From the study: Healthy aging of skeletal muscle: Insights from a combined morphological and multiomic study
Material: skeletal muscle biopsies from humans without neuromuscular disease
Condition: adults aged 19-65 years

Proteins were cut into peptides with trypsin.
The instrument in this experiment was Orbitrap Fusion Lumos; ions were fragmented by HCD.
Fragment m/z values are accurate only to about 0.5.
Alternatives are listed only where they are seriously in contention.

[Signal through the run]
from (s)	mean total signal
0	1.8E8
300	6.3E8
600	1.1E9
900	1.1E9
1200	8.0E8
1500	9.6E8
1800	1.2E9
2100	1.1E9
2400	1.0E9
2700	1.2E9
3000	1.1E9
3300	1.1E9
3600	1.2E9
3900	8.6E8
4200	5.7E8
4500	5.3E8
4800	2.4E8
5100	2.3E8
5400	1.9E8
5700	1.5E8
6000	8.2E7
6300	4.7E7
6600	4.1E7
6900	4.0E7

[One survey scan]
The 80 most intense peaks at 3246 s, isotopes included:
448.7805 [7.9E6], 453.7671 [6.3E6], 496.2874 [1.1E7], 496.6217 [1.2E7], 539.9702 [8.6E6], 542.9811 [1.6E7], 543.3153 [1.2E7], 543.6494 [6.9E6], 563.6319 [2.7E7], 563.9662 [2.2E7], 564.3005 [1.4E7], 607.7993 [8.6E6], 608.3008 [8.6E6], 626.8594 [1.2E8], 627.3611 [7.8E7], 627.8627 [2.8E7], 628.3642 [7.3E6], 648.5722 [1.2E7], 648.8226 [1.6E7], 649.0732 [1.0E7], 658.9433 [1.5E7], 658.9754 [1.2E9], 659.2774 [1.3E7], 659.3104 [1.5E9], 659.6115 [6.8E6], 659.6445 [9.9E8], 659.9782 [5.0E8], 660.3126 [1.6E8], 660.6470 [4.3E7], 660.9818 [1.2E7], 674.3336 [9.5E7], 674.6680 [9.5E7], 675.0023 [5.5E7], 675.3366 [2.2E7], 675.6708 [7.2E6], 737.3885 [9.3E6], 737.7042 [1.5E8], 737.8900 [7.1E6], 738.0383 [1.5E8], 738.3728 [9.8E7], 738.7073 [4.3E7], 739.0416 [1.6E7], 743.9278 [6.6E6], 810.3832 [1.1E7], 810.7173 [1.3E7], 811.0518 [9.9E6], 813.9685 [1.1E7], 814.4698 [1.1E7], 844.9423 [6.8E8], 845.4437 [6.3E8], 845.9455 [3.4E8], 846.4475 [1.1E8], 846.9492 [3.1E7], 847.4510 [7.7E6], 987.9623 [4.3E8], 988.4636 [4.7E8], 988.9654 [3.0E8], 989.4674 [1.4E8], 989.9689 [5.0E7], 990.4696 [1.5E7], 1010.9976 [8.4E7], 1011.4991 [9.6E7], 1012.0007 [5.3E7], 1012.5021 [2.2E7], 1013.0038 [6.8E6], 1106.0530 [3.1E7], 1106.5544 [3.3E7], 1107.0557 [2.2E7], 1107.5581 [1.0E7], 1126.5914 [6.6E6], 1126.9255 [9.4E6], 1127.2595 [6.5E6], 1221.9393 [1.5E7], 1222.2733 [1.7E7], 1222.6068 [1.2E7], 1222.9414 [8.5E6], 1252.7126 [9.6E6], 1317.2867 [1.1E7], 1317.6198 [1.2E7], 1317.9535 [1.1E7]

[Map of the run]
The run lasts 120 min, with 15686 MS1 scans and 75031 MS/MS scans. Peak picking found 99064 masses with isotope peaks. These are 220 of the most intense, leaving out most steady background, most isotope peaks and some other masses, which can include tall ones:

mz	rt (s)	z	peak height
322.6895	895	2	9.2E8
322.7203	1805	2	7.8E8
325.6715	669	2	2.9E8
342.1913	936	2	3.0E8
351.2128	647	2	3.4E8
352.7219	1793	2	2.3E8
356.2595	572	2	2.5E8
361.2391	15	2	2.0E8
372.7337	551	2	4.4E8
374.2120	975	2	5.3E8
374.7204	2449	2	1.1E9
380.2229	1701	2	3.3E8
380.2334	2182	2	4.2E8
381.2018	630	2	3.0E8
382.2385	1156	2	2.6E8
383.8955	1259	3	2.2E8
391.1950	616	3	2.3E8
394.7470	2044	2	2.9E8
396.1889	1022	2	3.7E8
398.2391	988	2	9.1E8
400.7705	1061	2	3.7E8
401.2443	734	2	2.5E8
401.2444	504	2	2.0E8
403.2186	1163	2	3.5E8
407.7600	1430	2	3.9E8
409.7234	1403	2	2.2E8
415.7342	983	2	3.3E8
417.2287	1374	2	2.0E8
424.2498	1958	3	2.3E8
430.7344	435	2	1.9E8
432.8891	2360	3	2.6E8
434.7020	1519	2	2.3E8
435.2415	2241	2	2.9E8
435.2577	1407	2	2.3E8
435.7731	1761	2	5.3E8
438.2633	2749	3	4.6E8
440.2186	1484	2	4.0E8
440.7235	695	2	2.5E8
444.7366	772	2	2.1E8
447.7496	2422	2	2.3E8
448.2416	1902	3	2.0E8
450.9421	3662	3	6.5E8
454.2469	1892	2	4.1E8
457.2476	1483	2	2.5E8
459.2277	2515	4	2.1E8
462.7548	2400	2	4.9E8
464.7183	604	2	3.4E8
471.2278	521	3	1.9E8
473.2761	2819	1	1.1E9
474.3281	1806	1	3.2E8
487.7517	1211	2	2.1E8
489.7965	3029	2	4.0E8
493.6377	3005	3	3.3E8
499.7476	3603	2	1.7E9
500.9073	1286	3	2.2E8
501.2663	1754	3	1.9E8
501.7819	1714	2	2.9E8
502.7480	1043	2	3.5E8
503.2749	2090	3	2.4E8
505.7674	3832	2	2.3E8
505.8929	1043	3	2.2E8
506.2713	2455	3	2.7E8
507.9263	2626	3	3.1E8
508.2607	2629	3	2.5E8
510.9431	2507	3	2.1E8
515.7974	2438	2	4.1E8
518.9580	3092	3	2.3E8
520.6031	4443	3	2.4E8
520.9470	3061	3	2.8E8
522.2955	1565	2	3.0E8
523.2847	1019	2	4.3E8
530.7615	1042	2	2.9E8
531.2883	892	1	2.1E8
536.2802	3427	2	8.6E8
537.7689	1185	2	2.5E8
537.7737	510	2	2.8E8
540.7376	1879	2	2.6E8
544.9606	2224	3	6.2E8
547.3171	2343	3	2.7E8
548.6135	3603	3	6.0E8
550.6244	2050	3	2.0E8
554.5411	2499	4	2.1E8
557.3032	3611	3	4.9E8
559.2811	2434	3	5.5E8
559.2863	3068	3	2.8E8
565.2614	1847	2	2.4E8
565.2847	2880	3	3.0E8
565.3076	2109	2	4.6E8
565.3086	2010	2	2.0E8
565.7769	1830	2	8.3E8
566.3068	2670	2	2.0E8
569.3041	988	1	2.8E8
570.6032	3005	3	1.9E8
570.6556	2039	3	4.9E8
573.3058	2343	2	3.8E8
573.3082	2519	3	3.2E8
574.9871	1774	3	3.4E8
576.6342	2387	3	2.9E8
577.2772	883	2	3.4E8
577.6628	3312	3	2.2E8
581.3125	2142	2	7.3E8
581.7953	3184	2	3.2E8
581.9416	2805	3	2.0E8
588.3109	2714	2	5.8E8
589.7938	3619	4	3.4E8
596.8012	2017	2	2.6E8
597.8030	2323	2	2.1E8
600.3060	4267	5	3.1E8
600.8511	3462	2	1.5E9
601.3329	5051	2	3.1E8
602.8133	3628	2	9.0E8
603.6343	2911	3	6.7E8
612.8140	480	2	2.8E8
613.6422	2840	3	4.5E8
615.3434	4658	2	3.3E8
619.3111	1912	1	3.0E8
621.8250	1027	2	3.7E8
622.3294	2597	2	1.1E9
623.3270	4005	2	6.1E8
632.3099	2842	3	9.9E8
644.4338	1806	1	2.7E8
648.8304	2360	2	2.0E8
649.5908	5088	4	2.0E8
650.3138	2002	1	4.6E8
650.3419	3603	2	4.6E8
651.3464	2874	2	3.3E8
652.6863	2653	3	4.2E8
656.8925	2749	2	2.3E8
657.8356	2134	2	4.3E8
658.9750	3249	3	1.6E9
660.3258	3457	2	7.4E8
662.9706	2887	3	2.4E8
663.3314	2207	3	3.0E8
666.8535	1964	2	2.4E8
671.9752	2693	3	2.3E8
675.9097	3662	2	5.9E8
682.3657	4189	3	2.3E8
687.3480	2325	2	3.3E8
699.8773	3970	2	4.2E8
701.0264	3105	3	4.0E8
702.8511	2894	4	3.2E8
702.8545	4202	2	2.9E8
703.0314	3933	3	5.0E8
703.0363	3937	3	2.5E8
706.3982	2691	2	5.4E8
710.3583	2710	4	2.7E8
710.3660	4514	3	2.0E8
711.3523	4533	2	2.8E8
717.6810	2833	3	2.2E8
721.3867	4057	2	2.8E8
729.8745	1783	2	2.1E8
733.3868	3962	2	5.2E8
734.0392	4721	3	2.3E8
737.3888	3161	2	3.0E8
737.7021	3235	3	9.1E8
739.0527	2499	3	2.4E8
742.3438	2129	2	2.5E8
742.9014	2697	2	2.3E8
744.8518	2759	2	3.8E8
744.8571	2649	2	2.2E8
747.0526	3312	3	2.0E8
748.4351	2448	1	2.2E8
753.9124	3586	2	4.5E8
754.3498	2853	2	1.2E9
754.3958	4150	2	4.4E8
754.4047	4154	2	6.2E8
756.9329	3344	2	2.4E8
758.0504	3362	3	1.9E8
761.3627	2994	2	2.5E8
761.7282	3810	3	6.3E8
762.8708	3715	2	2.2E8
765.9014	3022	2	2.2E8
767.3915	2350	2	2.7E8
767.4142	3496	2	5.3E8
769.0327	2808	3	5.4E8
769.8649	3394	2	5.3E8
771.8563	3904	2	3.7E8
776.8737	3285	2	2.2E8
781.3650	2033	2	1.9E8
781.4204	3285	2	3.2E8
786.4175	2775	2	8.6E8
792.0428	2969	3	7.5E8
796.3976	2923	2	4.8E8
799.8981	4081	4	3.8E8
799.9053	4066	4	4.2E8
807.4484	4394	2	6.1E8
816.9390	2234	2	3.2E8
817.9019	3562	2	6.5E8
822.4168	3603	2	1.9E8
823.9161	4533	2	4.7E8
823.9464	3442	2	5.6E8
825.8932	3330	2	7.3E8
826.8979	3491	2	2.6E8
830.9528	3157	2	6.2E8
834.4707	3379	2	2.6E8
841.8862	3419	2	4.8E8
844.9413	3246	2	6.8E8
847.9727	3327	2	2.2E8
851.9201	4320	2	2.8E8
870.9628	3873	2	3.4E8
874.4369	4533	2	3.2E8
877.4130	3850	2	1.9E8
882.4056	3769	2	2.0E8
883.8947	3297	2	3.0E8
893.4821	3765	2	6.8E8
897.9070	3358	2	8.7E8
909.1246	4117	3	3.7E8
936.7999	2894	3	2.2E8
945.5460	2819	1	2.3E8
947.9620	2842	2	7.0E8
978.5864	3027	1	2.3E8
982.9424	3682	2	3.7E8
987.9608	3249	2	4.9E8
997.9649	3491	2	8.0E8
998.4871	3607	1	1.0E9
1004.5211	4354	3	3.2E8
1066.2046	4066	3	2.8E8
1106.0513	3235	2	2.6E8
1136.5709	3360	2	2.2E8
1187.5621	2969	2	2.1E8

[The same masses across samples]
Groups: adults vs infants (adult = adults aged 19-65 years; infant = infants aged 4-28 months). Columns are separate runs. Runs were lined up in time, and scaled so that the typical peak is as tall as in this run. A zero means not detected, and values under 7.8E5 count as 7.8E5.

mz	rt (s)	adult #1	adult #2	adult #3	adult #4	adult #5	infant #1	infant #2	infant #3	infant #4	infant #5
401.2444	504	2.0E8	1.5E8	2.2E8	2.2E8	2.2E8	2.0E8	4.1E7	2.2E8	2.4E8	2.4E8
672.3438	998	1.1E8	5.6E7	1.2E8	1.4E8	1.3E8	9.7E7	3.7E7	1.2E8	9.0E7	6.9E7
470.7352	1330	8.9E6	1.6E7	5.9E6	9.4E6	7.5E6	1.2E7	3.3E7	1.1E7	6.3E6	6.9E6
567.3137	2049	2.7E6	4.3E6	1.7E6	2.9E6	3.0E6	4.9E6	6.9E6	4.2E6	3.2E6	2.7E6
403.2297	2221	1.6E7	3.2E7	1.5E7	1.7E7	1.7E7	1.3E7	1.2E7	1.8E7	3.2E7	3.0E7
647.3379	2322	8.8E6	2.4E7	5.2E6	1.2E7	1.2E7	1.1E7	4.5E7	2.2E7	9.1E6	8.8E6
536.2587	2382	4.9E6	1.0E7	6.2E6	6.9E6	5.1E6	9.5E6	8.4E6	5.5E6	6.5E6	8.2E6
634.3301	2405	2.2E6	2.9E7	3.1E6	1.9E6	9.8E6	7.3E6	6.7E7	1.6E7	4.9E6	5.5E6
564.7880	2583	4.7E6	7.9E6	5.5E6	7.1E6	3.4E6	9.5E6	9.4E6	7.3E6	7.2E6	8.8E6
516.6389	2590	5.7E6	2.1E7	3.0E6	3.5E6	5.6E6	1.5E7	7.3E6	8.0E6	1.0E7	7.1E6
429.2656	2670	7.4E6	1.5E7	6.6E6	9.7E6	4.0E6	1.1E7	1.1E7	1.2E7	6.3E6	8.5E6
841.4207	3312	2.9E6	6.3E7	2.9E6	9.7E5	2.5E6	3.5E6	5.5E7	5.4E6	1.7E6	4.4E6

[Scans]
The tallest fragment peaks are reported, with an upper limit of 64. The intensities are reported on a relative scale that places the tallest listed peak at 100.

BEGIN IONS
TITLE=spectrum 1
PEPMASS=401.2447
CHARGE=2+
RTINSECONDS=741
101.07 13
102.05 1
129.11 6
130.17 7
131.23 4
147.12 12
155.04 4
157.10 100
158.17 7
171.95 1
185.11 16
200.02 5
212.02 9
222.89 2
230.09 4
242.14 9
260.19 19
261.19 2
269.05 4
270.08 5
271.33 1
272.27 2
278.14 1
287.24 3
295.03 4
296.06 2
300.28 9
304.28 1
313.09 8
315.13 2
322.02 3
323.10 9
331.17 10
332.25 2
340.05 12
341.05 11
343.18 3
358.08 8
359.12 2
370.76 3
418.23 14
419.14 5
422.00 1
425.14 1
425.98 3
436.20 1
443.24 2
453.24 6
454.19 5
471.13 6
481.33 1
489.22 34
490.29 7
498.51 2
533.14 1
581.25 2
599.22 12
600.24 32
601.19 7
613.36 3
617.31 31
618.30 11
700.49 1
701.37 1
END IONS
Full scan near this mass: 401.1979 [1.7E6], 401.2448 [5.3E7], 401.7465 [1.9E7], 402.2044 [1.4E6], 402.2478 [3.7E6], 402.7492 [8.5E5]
Candidate peptides:
1. ALQASALK, probability 99%
From: Fructose-bisphosphate aldolase A (ALDOA, P04075)
Peak annotations:
- 157.10: a2
- 489.22: y5
- 617.31: y6
- 260.19: y2
- 185.11: b2
- 418.23: y4
- 599.22: y6-H2O
- 147.12: y1
- 618.30: y6 M+1
- 331.17: y3
- 300.28: y6-H2O(2+)
- 242.14: y2-H2O
- 313.09: b3
- 490.29: y5 M+1
- 129.11: y1-H2O
- 471.13: b5
- 453.24: b5-H2O
- 419.14: y4 M+1
- 443.24: a5

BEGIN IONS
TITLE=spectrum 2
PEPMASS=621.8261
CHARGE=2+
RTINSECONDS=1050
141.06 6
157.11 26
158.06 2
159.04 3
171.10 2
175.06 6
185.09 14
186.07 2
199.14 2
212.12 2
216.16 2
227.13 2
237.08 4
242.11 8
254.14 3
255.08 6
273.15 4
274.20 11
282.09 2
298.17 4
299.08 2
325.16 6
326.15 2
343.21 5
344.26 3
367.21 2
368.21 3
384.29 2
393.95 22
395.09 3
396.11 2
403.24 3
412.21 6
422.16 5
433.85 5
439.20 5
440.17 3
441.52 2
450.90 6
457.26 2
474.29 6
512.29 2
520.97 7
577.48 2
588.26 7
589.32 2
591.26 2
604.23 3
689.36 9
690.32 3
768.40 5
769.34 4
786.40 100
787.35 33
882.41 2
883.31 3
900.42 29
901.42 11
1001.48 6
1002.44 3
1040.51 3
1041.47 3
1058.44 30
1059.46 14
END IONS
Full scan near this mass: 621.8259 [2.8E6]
Candidate peptides:
1. ALGTNPTNAEVR, probability 99%
From: Myosin light chain 1/3, skeletal muscle isoform (MYL1, P05976)
Peak annotations:
- 786.40: y7
- 787.35: y7 M+1
- 1058.44: y10
- 900.42: y8
- 157.11: a2 or y1-H2O
- 393.95: y7(2+)
- 185.09: b2
- 1059.46: y10 M+1
- 274.20: y2
- 901.42: y8 M+1
- 689.36: y6
- 242.11: b3
- 588.26: y5
- 474.29: y4
- 1001.48: y9
- 450.90: y8(2+)
- 175.06: y1
- 325.16: b4-H2O
- 768.40: y7-H2O
- 343.21: b4
- 439.20: b5-H2O
- 403.24: y3
- 690.32: y6 M+1
- 883.31: y8-NH3
- 1002.44: y9 M+1
- 589.32: y5 M+1
- 882.41: y8-H2O

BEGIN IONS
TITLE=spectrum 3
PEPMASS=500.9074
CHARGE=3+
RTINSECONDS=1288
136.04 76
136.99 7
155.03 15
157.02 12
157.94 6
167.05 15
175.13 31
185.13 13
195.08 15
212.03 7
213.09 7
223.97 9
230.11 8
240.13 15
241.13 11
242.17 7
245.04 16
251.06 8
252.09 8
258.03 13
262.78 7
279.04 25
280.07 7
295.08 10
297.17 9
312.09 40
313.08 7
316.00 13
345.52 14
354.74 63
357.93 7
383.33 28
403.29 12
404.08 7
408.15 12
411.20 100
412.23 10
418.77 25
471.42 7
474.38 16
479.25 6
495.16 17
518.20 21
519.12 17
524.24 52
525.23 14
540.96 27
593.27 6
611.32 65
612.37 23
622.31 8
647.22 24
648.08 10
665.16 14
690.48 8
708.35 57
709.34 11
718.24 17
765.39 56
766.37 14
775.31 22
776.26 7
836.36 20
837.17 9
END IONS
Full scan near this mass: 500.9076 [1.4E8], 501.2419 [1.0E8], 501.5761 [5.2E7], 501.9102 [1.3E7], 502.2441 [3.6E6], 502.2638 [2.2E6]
Candidate peptides:
1. QEYDEAGPSIVHR, probability 99%
From: Actin, alpha skeletal muscle (ACTA1, P68133) (or a close relative)
Peak annotations:
- 411.20: y3
- 136.04: imm Y
- 611.32: y5
- 354.74: y6(2+)
- 708.35: y6
- 765.39: y7
- 524.24: y4
- 312.09: y2
- 175.13: y1
- 383.33: y7(2+)
- 540.96: y10(2+)
- 418.77: y8(2+)
- 647.22: b5-H2O
- 612.37: y5 M+1
- 836.36: y8
- 718.24: b6-H2O
- 495.16: parent-H2O(3+)
- 665.16: b5
- 766.37: y7 M+1
- 525.23: y4 M+1
- 258.03: b2
- 157.02: y1-H2O or y2(2+)
- 709.34: y6 M+1
- 295.08: y2-NH3
- 412.23: y3 M+1
- 648.08: b5-H2O M+1
- 837.17: y8 M+1
- 622.31: y11(2+)
- 230.11: a2
- 262.78: y4(2+)
- 593.27: y5-H2O

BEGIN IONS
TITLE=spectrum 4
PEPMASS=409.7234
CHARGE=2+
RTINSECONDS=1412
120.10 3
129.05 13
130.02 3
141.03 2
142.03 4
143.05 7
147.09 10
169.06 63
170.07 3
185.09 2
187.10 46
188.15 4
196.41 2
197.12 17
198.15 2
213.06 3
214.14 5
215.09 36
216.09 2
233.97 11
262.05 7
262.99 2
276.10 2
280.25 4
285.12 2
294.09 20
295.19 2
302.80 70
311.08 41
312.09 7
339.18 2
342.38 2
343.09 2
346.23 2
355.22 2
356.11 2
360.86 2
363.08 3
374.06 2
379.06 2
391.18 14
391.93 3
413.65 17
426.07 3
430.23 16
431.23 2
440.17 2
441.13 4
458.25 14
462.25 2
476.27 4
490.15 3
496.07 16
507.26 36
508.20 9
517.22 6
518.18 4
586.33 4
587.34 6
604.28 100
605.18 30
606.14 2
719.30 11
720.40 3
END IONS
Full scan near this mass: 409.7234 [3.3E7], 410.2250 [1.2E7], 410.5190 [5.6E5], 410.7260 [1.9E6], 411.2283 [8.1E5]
Candidate peptides:
1. VDPVNFK, probability 95%
From: Hemoglobin subunit alpha (HBA1, P69905) (or a close relative)
Peak annotations:
- 604.28: y5
- 302.80: y5(2+)
- 187.10: a2
- 215.09: b2
- 507.26: y4
- 605.18: y5 M+1
- 294.09: y2 or b3-H2O
- 197.12: b2-H2O
- 391.18: y3-NH3
- 129.05: y1-H2O
- 719.30: y6
- 147.09: y1
- 587.34: y5-NH3
- 120.10: imm F
- 720.40: y6 M+1
- 276.10: y2-H2O

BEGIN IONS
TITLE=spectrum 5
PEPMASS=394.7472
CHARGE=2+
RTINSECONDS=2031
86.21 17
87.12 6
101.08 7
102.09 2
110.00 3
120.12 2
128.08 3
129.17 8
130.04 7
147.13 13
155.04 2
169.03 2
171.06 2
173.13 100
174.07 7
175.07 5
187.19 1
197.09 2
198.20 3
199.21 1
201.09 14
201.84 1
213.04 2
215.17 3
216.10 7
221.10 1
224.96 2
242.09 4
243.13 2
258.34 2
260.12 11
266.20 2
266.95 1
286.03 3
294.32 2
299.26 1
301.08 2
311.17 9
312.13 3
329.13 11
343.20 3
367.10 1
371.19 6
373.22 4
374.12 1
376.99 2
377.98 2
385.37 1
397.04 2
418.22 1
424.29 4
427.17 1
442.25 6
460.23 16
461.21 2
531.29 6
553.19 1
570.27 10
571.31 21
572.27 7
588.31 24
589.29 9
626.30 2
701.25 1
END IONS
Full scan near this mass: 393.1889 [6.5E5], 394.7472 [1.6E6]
Candidate peptides:
1. SLQSLLK, probability 99%
From: Myosin-7 (MYH7, P12883) (or a close relative)
Peak annotations:
- 173.13: a2
- 588.31: y5
- 571.31: y5-NH3
- 86.21: imm L/I
- 460.23: y4
- 201.09: b2
- 147.13: y1
- 329.13: b3
- 260.12: y2
- 570.27: y5-H2O
- 311.17: b3-H2O
- 589.29: y5 M+1
- 572.27: y5-NH3 M+1
- 442.25: y4-H2O
- 373.22: y3
- 242.09: y2-H2O
- 461.21: y4 M+1
- 301.08: a3
- 374.12: y3 M+1

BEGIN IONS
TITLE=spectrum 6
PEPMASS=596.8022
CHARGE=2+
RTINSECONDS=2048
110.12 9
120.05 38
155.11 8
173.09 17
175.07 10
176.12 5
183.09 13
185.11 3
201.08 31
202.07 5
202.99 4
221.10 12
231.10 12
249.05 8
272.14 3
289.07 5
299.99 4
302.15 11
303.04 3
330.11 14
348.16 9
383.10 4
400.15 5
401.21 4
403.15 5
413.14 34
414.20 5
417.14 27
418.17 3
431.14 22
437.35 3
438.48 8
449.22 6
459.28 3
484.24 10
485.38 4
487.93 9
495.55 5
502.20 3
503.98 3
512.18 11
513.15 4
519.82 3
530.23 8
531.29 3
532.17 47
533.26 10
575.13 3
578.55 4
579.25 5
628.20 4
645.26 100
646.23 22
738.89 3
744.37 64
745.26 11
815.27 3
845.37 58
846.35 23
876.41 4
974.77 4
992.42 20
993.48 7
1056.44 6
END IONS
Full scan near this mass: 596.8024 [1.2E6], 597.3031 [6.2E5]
Candidate peptides:
1. EAFTVIDQNR, probability 99%
From: Myosin regulatory light chain 11 (MYL11, Q96A32)
Peak annotations:
- 645.26: y5
- 744.37: y6
- 845.37: y7
- 532.17: y4
- 120.05: imm F
- 201.08: b2
- 417.14: y3
- 846.35: y7 M+1
- 431.14: b4-H2O
- 646.23: y5 M+1
- 992.42: y8
- 173.09: a2
- 330.11: b3-H2O
- 183.09: b2-H2O
- 745.26: y6 M+1
- 533.26: y4 M+1
- 175.07: y1
- 487.93: y8-H2O(2+)
- 348.16: b3
- 530.23: b5-H2O
- 993.48: y8 M+1
- 449.22: b4
- 289.07: y2
- 400.15: y3-NH3
- 876.41: a8
- 628.20: y5-NH3
- 531.29: b5-H2O M+1
- 418.17: y3 M+1
- 272.14: y2-NH3

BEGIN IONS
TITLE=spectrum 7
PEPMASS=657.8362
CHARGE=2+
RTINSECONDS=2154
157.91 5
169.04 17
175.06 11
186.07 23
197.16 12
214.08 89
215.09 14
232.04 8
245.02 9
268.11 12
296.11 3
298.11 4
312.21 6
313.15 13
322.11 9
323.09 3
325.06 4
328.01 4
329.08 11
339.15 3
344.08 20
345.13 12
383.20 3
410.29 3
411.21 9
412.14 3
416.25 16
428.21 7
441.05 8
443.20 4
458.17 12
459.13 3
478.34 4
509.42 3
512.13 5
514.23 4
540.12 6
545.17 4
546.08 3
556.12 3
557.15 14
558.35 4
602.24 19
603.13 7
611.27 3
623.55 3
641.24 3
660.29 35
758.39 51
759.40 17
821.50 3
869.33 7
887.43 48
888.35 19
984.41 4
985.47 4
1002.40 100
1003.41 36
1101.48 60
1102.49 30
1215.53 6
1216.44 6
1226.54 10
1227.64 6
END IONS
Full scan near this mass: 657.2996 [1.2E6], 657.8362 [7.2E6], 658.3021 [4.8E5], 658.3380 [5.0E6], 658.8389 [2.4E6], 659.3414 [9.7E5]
Candidate peptides:
1. VNVDEVGGEALGR, probability 99%
From: Hemoglobin subunit beta (HBB, P68871) (or a close relative)
Peak annotations:
- 1002.40: y10
- 214.08: b2
- 1101.48: y11
- 758.39: y8
- 887.43: y9
- 1003.41: y10 M+1
- 1102.49: y11 M+1
- 186.07: a2
- 888.35: y9 M+1
- 602.24: y6
- 759.40: y8 M+1
- 416.25: y4
- 557.15: b5
- 313.15: b3
- 345.13: y3
- 197.16: b2-NH3
- 175.06: y1
- 411.21: b4-NH3
- 232.04: y2
- 428.21: b4
- 603.13: y6 M+1
- 869.33: y9-H2O
- 1215.53: y12
- 1216.44: y12 M+1
- 540.12: b5-NH3
- 984.41: y10-H2O
- 545.17: y5
- 641.24: y7-H2O
- 410.29: b4-H2O
- 412.14: b4-NH3 M+1
- 296.11: b3-NH3

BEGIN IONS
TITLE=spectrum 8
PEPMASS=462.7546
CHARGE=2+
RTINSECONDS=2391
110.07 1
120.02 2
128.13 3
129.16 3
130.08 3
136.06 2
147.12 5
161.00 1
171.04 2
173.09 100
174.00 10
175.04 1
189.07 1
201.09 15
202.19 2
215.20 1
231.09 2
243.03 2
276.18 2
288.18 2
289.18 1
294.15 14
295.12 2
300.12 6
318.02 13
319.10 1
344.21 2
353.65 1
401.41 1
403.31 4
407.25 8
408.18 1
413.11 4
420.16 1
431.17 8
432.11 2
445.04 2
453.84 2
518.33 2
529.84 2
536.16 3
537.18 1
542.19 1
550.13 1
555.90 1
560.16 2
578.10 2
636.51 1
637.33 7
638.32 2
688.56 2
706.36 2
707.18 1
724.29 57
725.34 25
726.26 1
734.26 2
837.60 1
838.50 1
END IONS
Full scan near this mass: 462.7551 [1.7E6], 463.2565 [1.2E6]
Candidate peptides:
1. SLSTELFK, probability 99%
From: Myosin-1 (MYH1, P12882) (or a close relative)
Peak annotations:
- 173.09: a2
- 724.29: y6
- 725.34: y6 M+1
- 201.09: b2
- 294.15: y2
- 407.25: y3
- 637.33: y5
- 147.12: y1
- 536.16: y4
- 120.02: imm F
- 288.18: b3
- 706.36: y6-H2O
- 453.84: parent-H2O(2+)
- 638.32: y5 M+1
- 537.18: y4 M+1
- 408.18: y3 M+1
- 707.18: y6-H2O M+1

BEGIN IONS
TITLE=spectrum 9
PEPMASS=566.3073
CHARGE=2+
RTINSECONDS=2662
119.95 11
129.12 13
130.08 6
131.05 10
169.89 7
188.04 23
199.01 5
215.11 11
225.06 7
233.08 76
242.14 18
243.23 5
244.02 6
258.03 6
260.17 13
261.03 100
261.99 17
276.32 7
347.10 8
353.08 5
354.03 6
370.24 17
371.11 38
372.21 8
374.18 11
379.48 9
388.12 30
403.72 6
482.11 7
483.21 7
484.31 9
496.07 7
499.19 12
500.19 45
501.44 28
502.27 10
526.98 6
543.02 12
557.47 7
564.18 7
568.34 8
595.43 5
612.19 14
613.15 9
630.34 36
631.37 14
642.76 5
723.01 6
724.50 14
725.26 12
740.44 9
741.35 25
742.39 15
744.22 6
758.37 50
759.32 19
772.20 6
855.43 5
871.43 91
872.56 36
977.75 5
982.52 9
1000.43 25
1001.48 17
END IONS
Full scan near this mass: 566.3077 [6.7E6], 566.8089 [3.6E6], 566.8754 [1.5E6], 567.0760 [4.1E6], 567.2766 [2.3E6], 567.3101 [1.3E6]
Candidate peptides:
1. MELQEIQLK, probability 50%
2. MEIQEIQLK, probability 50%
From: Tropomyosin alpha-3 chain (TPM3, P06753) (or a close relative)
Peak annotations under the best match:
- 261.03: b2
- 871.43: y7
- 233.08: a2
- 758.37: y6
- 872.56: y7 M+1
- 630.34: y5
- 388.12: y3
- 501.44: y4
- 741.35: y6-NH3
- 1000.43: y8
- 759.32: y6 M+1
- 242.14: y2-H2O
- 370.24: y3-H2O
- 1001.48: y8 M+1
- 742.39: y6-NH3 M+1
- 260.17: y2
- 129.12: y1-H2O
- 374.18: b3
- 982.52: y8-H2O
- 740.44: y6-H2O
- 484.31: y4-NH3 or b4-H2O
- 483.21: y4-H2O
- 557.47: parent-H2O(2+)
- 744.22: b6
- 855.43: b7-NH3

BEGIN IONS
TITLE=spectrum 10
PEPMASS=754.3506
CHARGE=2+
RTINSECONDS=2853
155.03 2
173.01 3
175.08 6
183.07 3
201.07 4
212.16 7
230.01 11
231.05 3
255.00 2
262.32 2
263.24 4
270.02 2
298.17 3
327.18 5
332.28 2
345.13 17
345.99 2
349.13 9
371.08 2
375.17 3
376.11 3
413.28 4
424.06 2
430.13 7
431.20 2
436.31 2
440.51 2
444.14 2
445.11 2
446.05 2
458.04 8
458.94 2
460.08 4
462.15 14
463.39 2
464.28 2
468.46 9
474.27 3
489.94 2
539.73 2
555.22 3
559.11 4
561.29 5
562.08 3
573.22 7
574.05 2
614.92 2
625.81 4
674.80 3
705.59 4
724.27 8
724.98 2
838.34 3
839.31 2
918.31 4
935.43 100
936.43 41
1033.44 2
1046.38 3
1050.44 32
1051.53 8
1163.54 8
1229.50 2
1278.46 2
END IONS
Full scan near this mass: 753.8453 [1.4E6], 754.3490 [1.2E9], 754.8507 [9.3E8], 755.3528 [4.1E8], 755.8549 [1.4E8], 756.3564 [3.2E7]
Candidate peptides:
1. GGDDLDPNYVLSSR, probability 90%
From: Creatine kinase M-type (CKM, P06732) (or a close relative)
Peak annotations:
- 935.43: y8
- 936.43: y8 M+1
- 1050.44: y9
- 345.13: b4
- 462.15: y4
- 230.01: b3
- 349.13: y3
- 468.46: y8(2+)
- 1163.54: y10
- 724.27: y6
- 1051.53: y9 M+1
- 458.04: b5
- 573.22: b6
- 430.13: a5
- 175.08: y1
- 561.29: y5
- 918.31: y8-NH3
- 838.34: y7
- 555.22: b6-H2O
- 1046.38: b10
- 458.94: b5 M+1
- 1033.44: y9-NH3
- 574.05: b6 M+1
- 1229.50: b12-NH3

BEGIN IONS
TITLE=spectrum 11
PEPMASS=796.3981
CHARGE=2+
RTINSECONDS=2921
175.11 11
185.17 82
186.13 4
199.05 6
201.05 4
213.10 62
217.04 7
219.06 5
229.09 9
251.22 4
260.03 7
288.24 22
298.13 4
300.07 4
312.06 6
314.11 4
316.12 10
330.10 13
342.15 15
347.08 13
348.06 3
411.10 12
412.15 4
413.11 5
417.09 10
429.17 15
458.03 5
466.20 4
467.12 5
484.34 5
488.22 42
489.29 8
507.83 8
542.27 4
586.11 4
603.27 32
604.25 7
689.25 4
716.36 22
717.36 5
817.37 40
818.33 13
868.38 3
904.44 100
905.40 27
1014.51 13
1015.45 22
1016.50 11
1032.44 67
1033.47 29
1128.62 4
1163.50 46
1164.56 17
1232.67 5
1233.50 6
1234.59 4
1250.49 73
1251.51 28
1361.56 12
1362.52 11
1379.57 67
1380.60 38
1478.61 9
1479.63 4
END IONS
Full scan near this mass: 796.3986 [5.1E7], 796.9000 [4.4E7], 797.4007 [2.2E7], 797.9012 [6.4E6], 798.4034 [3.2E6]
Candidate peptides:
1. IVESMQSTLDAEIR, probability 90%
From: Myosin-2 (MYH2, Q9UKX2) (or a close relative)
Peak annotations:
- 904.44: y8
- 185.17: a2
- 1250.49: y11
- 1032.44: y9
- 1379.57: y12
- 213.10: b2
- 1163.50: y10
- 488.22: y4
- 817.37: y7
- 1380.60: y12 M+1
- 603.27: y5
- 1033.47: y9 M+1
- 1251.51: y11 M+1
- 905.40: y8 M+1
- 1015.45: y9-NH3
- 716.36: y6
- 288.24: y2
- 1164.56: y10 M+1
- 429.17: b4
- 342.15: b3
- 818.33: y7 M+1
- 1014.51: y9-H2O
- 411.10: b4-H2O
- 1361.56: y12-H2O
- 1016.50: y9-NH3 M+1
- 175.11: y1
- 417.09: y3
- 1478.61: y13
- 489.29: y4 M+1
- 507.83: y9-H2O(2+)
- 604.25: y5 M+1
- 1233.50: y11-NH3
- 717.36: y6 M+1
- 1232.67: y11-H2O
- 542.27: b5-H2O
- 314.11: a3
- 1479.63: y13 M+1
- 1234.59: y11-NH3 M+1

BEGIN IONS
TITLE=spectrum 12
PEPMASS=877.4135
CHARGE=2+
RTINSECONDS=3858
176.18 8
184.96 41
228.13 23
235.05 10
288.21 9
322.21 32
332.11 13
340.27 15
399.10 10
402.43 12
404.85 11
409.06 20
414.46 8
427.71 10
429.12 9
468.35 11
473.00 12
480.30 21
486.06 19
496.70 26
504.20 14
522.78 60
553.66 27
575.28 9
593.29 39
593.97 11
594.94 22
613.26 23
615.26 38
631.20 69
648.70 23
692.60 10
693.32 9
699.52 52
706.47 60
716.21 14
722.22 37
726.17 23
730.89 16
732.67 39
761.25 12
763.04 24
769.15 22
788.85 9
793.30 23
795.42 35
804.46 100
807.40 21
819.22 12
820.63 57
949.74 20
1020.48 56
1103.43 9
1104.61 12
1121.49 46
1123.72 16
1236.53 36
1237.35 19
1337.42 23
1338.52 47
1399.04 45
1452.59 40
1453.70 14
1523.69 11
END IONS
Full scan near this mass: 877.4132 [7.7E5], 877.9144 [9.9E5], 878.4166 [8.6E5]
Candidate peptides:
1. ETADTDTAEQVIASFR, probability 99%
From: Alpha-actinin-2 (ACTN2, P35609)
Peak annotations:
- 1020.48: y9
- 1121.49: y10
- 1452.59: y13
- 593.29: y5
- 615.26: b6-H2O
- 1236.53: y11
- 322.21: y2
- 480.30: y4
- 409.06: y3
- 1237.35: y11 M+1
- 716.21: b7-H2O
- 1453.70: y13 M+1
- 1104.61: y10-NH3
- 1523.69: y14
- 399.10: b4-H2O
- 575.28: y5-H2O

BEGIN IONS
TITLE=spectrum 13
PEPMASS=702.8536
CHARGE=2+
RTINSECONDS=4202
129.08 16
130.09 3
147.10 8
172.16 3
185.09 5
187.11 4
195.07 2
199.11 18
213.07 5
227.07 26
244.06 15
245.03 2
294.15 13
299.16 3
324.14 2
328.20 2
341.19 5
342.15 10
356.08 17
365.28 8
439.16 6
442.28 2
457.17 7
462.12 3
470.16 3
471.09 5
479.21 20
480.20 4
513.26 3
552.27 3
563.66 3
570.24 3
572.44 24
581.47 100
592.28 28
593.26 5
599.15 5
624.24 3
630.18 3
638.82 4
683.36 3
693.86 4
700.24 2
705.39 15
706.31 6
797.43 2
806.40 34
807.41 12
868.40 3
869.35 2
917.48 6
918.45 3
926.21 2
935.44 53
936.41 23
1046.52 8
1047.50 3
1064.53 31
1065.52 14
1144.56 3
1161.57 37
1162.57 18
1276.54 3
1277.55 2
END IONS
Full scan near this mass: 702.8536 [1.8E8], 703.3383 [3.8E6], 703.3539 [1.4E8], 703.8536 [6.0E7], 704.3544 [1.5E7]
Candidate peptides:
1. GADPEETILNAFK, probability 99%
From: Myosin regulatory light chain 2, ventricular/cardiac muscle isoform (MYL2, P10916)
Peak annotations:
- 581.47: y10(2+)
- 935.44: y8
- 1161.57: y10
- 806.40: y7
- 1064.53: y9
- 592.28: y5
- 227.07: b3-NH3
- 572.44: y10-H2O(2+)
- 936.41: y8 M+1
- 479.21: y4
- 1162.57: y10 M+1
- 129.08: b2
- 705.39: y6
- 244.06: b3
- 1065.52: y9 M+1
- 294.15: y2
- 807.41: y7 M+1
- 1046.52: y9-H2O
- 147.10: y1
- 365.28: y3
- 706.31: y6 M+1
- 917.48: y8-H2O
- 599.15: b6
- 593.26: y5 M+1
- 341.19: b4
- 638.82: y11(2+)
- 693.86: parent-H2O(2+)
- 480.20: y4 M+1
- 1276.54: y11
- 1144.56: y10-NH3
- 462.12: y4-NH3
- 470.16: b5
- 700.24: b7
- 1277.55: y11 M+1
- 442.28: a5

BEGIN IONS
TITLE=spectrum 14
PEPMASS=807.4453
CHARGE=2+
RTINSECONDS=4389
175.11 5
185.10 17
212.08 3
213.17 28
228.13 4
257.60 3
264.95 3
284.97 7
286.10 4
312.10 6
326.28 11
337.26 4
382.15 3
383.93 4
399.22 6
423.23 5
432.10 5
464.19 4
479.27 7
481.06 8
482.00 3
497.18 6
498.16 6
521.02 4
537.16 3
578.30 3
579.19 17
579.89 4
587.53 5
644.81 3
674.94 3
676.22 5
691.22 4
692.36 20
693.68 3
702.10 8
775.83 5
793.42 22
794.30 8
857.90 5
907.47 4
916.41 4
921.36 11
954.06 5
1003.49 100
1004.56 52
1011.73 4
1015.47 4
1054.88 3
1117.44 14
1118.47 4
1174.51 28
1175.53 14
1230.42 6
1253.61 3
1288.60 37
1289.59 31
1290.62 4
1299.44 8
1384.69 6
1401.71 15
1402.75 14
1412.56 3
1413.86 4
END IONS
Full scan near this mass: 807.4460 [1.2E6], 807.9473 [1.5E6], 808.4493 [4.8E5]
Candidate peptides:
1. LVINGNPITIFQER, probability 90%
From: Glyceraldehyde-3-phosphate dehydrogenase (GAPDH, P04406)
Peak annotations:
- 1003.49: y8
- 1004.56: y8 M+1
- 1288.60: y11
- 1289.59: y11 M+1
- 1174.51: y10
- 213.17: b2
- 793.42: y6
- 692.36: y5
- 185.10: a2
- 579.19: y4
- 1401.71: y12
- 1117.44: y9
- 1175.53: y10 M+1
- 1402.75: y12 M+1
- 326.28: b3
- 794.30: y6 M+1
- 479.27: b5-H2O
- 1384.69: y12-NH3
- 497.18: b5
- 175.11: y1
- 432.10: y3
- 423.23: b4-NH3
- 1118.47: y9 M+1
- 691.22: b7-NH3
- 644.81: y11(2+)

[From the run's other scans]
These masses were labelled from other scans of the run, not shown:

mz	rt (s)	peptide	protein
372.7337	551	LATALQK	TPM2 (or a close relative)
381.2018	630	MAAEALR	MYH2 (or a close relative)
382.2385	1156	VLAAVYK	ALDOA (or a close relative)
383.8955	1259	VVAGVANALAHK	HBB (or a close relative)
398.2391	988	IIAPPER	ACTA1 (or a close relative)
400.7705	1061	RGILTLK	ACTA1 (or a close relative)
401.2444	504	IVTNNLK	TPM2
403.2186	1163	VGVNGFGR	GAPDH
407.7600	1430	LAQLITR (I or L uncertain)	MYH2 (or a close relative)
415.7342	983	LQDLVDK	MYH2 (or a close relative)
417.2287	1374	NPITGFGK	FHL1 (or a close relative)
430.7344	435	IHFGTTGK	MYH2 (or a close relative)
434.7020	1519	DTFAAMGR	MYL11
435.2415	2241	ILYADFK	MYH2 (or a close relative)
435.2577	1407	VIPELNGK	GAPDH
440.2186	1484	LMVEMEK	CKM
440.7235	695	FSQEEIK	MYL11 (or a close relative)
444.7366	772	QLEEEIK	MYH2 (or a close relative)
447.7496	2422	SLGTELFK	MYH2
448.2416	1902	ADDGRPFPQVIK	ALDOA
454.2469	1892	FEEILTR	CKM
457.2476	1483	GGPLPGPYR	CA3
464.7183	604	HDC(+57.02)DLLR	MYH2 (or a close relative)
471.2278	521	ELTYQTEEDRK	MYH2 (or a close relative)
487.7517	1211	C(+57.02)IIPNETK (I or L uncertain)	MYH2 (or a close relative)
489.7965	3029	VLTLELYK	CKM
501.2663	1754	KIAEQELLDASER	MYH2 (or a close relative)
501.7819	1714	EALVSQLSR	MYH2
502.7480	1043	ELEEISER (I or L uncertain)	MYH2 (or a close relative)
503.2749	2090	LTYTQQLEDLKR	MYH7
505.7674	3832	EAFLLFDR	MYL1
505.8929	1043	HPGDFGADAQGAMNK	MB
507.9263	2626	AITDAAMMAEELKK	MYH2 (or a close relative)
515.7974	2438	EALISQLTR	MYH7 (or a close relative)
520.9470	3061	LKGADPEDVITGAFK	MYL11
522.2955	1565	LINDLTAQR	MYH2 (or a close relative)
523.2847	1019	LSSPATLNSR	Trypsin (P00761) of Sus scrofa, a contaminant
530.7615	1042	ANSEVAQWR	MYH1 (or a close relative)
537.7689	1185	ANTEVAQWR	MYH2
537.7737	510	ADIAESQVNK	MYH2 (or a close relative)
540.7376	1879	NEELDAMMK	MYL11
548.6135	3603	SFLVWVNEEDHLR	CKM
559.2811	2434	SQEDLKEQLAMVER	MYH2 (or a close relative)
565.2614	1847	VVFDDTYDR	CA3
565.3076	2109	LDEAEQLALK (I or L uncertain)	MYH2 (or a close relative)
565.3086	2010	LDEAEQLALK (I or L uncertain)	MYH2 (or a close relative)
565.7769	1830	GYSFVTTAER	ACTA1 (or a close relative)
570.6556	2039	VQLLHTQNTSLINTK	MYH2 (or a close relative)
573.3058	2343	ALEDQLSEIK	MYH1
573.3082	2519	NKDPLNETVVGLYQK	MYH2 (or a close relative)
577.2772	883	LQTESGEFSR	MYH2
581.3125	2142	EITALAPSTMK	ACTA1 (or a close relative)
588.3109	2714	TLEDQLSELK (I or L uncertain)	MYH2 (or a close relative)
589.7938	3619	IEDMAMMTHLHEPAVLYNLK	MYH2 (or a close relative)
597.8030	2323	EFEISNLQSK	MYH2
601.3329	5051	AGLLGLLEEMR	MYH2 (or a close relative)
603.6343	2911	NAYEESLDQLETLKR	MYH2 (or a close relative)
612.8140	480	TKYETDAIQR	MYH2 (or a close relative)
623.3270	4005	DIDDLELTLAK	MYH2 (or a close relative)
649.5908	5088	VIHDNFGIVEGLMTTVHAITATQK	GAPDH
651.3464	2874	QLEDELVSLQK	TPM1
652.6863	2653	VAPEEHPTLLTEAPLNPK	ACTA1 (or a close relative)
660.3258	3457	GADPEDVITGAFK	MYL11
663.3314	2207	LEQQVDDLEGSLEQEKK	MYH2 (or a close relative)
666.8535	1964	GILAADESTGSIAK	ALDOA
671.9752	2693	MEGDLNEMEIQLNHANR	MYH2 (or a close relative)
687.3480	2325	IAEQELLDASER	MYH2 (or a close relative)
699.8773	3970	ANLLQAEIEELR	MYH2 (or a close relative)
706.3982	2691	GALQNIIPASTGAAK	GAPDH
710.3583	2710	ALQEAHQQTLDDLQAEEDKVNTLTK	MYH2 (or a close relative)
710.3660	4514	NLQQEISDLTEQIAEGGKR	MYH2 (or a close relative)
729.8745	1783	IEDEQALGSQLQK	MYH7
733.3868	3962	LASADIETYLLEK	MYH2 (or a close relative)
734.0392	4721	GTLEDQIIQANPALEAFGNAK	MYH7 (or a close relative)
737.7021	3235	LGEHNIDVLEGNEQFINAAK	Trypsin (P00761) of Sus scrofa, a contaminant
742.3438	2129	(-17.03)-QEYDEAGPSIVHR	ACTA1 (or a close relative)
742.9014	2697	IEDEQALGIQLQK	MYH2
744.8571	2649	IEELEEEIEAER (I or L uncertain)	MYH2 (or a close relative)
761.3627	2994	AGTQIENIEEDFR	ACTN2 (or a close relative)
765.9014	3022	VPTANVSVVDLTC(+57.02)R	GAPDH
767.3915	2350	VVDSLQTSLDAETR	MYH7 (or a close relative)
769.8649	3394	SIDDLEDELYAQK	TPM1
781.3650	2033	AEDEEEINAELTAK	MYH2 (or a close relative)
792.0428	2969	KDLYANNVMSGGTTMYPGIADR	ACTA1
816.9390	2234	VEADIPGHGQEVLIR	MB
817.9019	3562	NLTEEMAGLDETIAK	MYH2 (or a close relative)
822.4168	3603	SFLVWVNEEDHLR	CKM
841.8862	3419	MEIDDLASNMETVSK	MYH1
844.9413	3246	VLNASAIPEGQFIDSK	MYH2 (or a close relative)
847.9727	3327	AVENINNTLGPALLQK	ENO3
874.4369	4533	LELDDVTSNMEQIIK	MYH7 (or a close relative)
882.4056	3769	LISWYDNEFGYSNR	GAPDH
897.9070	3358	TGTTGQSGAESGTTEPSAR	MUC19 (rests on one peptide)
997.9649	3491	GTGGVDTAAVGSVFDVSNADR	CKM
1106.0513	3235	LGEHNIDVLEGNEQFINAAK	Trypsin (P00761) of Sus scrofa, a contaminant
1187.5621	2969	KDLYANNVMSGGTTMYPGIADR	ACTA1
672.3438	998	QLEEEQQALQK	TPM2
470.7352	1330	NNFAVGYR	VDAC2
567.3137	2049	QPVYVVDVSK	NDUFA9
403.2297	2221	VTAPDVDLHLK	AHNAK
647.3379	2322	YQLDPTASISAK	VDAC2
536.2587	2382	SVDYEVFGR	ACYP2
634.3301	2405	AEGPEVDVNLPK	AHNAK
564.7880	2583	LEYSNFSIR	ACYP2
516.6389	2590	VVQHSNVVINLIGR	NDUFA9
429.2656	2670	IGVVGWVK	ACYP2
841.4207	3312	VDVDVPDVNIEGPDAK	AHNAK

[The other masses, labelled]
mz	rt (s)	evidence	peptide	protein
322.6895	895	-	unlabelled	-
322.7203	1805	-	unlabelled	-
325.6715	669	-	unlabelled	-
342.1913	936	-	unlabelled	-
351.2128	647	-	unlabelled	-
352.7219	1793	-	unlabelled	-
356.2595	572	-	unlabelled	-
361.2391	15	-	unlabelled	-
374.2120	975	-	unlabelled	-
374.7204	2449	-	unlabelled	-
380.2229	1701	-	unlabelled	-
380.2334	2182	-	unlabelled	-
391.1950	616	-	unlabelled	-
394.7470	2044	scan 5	SLQSLLK	MYH7 (or a close relative)
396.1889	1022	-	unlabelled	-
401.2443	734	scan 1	ALQASALK	ALDOA
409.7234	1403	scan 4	VDPVNFK	HBA1 (or a close relative)
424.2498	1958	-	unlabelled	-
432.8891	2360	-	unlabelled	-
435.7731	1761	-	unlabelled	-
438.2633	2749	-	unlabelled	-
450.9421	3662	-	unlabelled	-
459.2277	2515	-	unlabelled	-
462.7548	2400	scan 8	SLSTELFK	MYH1 (or a close relative)
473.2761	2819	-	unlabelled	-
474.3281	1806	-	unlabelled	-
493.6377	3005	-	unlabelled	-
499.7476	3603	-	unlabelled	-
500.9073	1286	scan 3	QEYDEAGPSIVHR	ACTA1 (or a close relative)
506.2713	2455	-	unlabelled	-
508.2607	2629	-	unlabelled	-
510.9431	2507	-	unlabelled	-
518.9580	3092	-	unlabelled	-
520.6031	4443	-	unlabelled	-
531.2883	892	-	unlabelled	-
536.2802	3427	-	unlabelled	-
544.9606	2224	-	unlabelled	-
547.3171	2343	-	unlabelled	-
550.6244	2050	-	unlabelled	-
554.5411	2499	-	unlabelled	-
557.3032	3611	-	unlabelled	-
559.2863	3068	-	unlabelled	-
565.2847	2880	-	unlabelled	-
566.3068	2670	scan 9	MELQEIQLK (I or L uncertain)	TPM3 (or a close relative)
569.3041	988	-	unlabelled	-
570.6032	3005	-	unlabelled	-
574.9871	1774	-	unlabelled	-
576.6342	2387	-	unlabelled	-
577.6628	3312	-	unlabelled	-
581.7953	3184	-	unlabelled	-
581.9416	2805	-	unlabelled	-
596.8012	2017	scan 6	EAFTVIDQNR	MYL11
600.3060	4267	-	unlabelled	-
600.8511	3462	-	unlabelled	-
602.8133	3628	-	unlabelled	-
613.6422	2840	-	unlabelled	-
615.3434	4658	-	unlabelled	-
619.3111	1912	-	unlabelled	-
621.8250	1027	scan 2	ALGTNPTNAEVR	MYL1
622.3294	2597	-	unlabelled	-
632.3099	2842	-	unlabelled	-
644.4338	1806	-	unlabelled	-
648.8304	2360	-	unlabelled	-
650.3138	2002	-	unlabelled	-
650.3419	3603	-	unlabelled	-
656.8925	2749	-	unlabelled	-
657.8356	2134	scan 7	VNVDEVGGEALGR	HBB (or a close relative)
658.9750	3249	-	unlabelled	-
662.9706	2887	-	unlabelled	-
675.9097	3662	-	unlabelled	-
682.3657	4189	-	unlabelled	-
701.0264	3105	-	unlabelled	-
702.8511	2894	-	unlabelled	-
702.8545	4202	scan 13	GADPEETILNAFK	MYL2
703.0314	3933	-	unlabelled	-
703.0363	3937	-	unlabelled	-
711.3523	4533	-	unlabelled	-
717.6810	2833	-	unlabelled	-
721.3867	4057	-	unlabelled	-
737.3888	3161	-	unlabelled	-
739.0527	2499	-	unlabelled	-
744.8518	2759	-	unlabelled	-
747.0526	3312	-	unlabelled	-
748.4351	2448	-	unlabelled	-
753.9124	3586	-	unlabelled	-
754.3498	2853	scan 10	GGDDLDPNYVLSSR	CKM (or a close relative)
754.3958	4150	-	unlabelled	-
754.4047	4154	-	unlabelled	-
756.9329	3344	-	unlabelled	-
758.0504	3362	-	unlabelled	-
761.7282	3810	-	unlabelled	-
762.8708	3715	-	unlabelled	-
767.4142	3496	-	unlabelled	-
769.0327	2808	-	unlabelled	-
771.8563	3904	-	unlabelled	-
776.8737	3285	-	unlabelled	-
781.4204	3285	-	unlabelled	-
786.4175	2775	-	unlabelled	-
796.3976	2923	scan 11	IVESMQSTLDAEIR	MYH2 (or a close relative)
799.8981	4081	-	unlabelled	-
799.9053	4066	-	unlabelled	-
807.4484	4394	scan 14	LVINGNPITIFQER	GAPDH
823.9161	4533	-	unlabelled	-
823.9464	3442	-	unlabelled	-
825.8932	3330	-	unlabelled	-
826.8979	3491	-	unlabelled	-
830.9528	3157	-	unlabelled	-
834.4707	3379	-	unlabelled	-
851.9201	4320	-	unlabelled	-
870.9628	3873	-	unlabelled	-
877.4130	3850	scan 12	ETADTDTAEQVIASFR	ACTN2
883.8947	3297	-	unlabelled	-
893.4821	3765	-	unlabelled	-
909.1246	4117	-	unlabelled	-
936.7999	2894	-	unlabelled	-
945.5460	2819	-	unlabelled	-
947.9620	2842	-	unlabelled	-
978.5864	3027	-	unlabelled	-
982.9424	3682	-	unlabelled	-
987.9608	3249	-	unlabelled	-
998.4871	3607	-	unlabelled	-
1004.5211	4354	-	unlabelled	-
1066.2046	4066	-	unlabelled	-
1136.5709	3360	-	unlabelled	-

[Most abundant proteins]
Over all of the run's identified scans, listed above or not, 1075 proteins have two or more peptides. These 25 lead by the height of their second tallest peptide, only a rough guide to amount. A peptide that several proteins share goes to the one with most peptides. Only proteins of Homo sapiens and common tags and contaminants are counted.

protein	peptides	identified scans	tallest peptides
Actin, alpha skeletal muscle (ACTA1, P68133)	120	1030	1.4E9 1.0E9 9.1E8
Myosin-2 (MYH2, Q9UKX2)	350	1691	8.6E8 8.6E8 6.8E8
Creatine kinase M-type (CKM, P06732)	50	294	1.2E9 8.4E8 8.0E8
Trypsin (P00761, Sus scrofa), a common contaminant	14	98	9.1E8 7.2E8 4.4E8
Glyceraldehyde-3-phosphate dehydrogenase (GAPDH, P04406)	62	337	6.1E8 5.4E8 3.6E8
Myosin-1 (MYH1, P12882)	102	526	4.9E8 4.8E8 4.1E8
Tropomyosin beta chain (TPM2, P07951)	58	148	5.8E8 4.4E8 2.0E8
Hemoglobin subunit beta (HBB, P68871)	37	206	4.3E8 4.2E8 3.9E8
Myosin-7 (MYH7, P12883)	252	935	4.1E8 4.1E8 3.8E8
Myosin light chain 1/3, skeletal muscle isoform (MYL1, P05976)	50	206	1.2E9 3.7E8 2.3E8
Tropomyosin alpha-1 chain (TPM1, P09493)	18	55	5.3E8 3.3E8 5.2E7
Myoglobin (MB, P02144)	51	378	4.3E8 3.2E8 2.2E8
Myosin regulatory light chain 11 (MYL11, Q96A32)	48	209	7.4E8 2.8E8 2.6E8
Fructose-bisphosphate aldolase A (ALDOA, P04075)	65	271	2.6E8 2.5E8 2.4E8
Carbonic anhydrase 3 (CA3, P07451)	33	132	2.5E8 2.4E8 1.8E8
Hemoglobin subunit alpha (HBA1, P69905)	31	149	5.0E8 2.2E8 2.1E8
Alpha-actinin-2 (ACTN2, P35609)	111	413	2.5E8 1.9E8 1.8E8
Isoform 1 of Four and a half LIM domains protein 1 (FHL1, Q13642-1) (or a close relative)	24	70	2.0E8 1.9E8 1.6E8
Myosin-binding protein C, slow-type (MYBPC1, Q00872)	94	241	1.7E8 1.5E8 1.3E8
Beta-enolase (ENO3, P13929)	48	169	2.2E8 1.5E8 1.2E8
Pyruvate kinase PKM (PKM, P14618)	60	154	2.2E8 1.5E8 8.6E7
Myosin regulatory light chain 2, ventricular/cardiac muscle isoform (MYL2, P10916)	34	112	2.9E8 1.5E8 1.5E8
Albumin (ALB, P02768)	58	187	1.6E8 1.3E8 1.2E8
Troponin T, fast skeletal muscle (TNNT3, P45378)	38	161	1.9E8 1.3E8 1.1E8
Glycogen phosphorylase, muscle form (PYGM, P11217)	96	265	1.3E8 1.2E8 1.0E8

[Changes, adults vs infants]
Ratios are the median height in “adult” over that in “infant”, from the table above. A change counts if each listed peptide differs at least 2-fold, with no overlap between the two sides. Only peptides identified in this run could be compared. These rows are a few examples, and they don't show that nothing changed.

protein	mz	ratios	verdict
Tropomyosin beta chain (TPM2, P07951)	401.2444, 672.3438	1, 1.3	not clearly different
Non-selective voltage-gated ion channel VDAC2 (VDAC2, P45880)	470.7352, 647.3379	0.81, 1.1	not clearly different
NADH dehydrogenase [ubiquinone] 1 alpha subcomplex subunit 9, mitochondrial (NDUFA9, Q16795)	516.6389, 567.3137	0.7, 0.69	not clearly different
Acylphosphatase-2 (ACYP2, P14621)	429.2656, 536.2587, 564.7880	0.673, 0.76, 0.62	not clearly different
Neuroblast differentiation-associated protein AHNAK (AHNAK, Q09666)	403.2297, 841.4207, 634.3301	0.94, 0.66, 0.42	not clearly different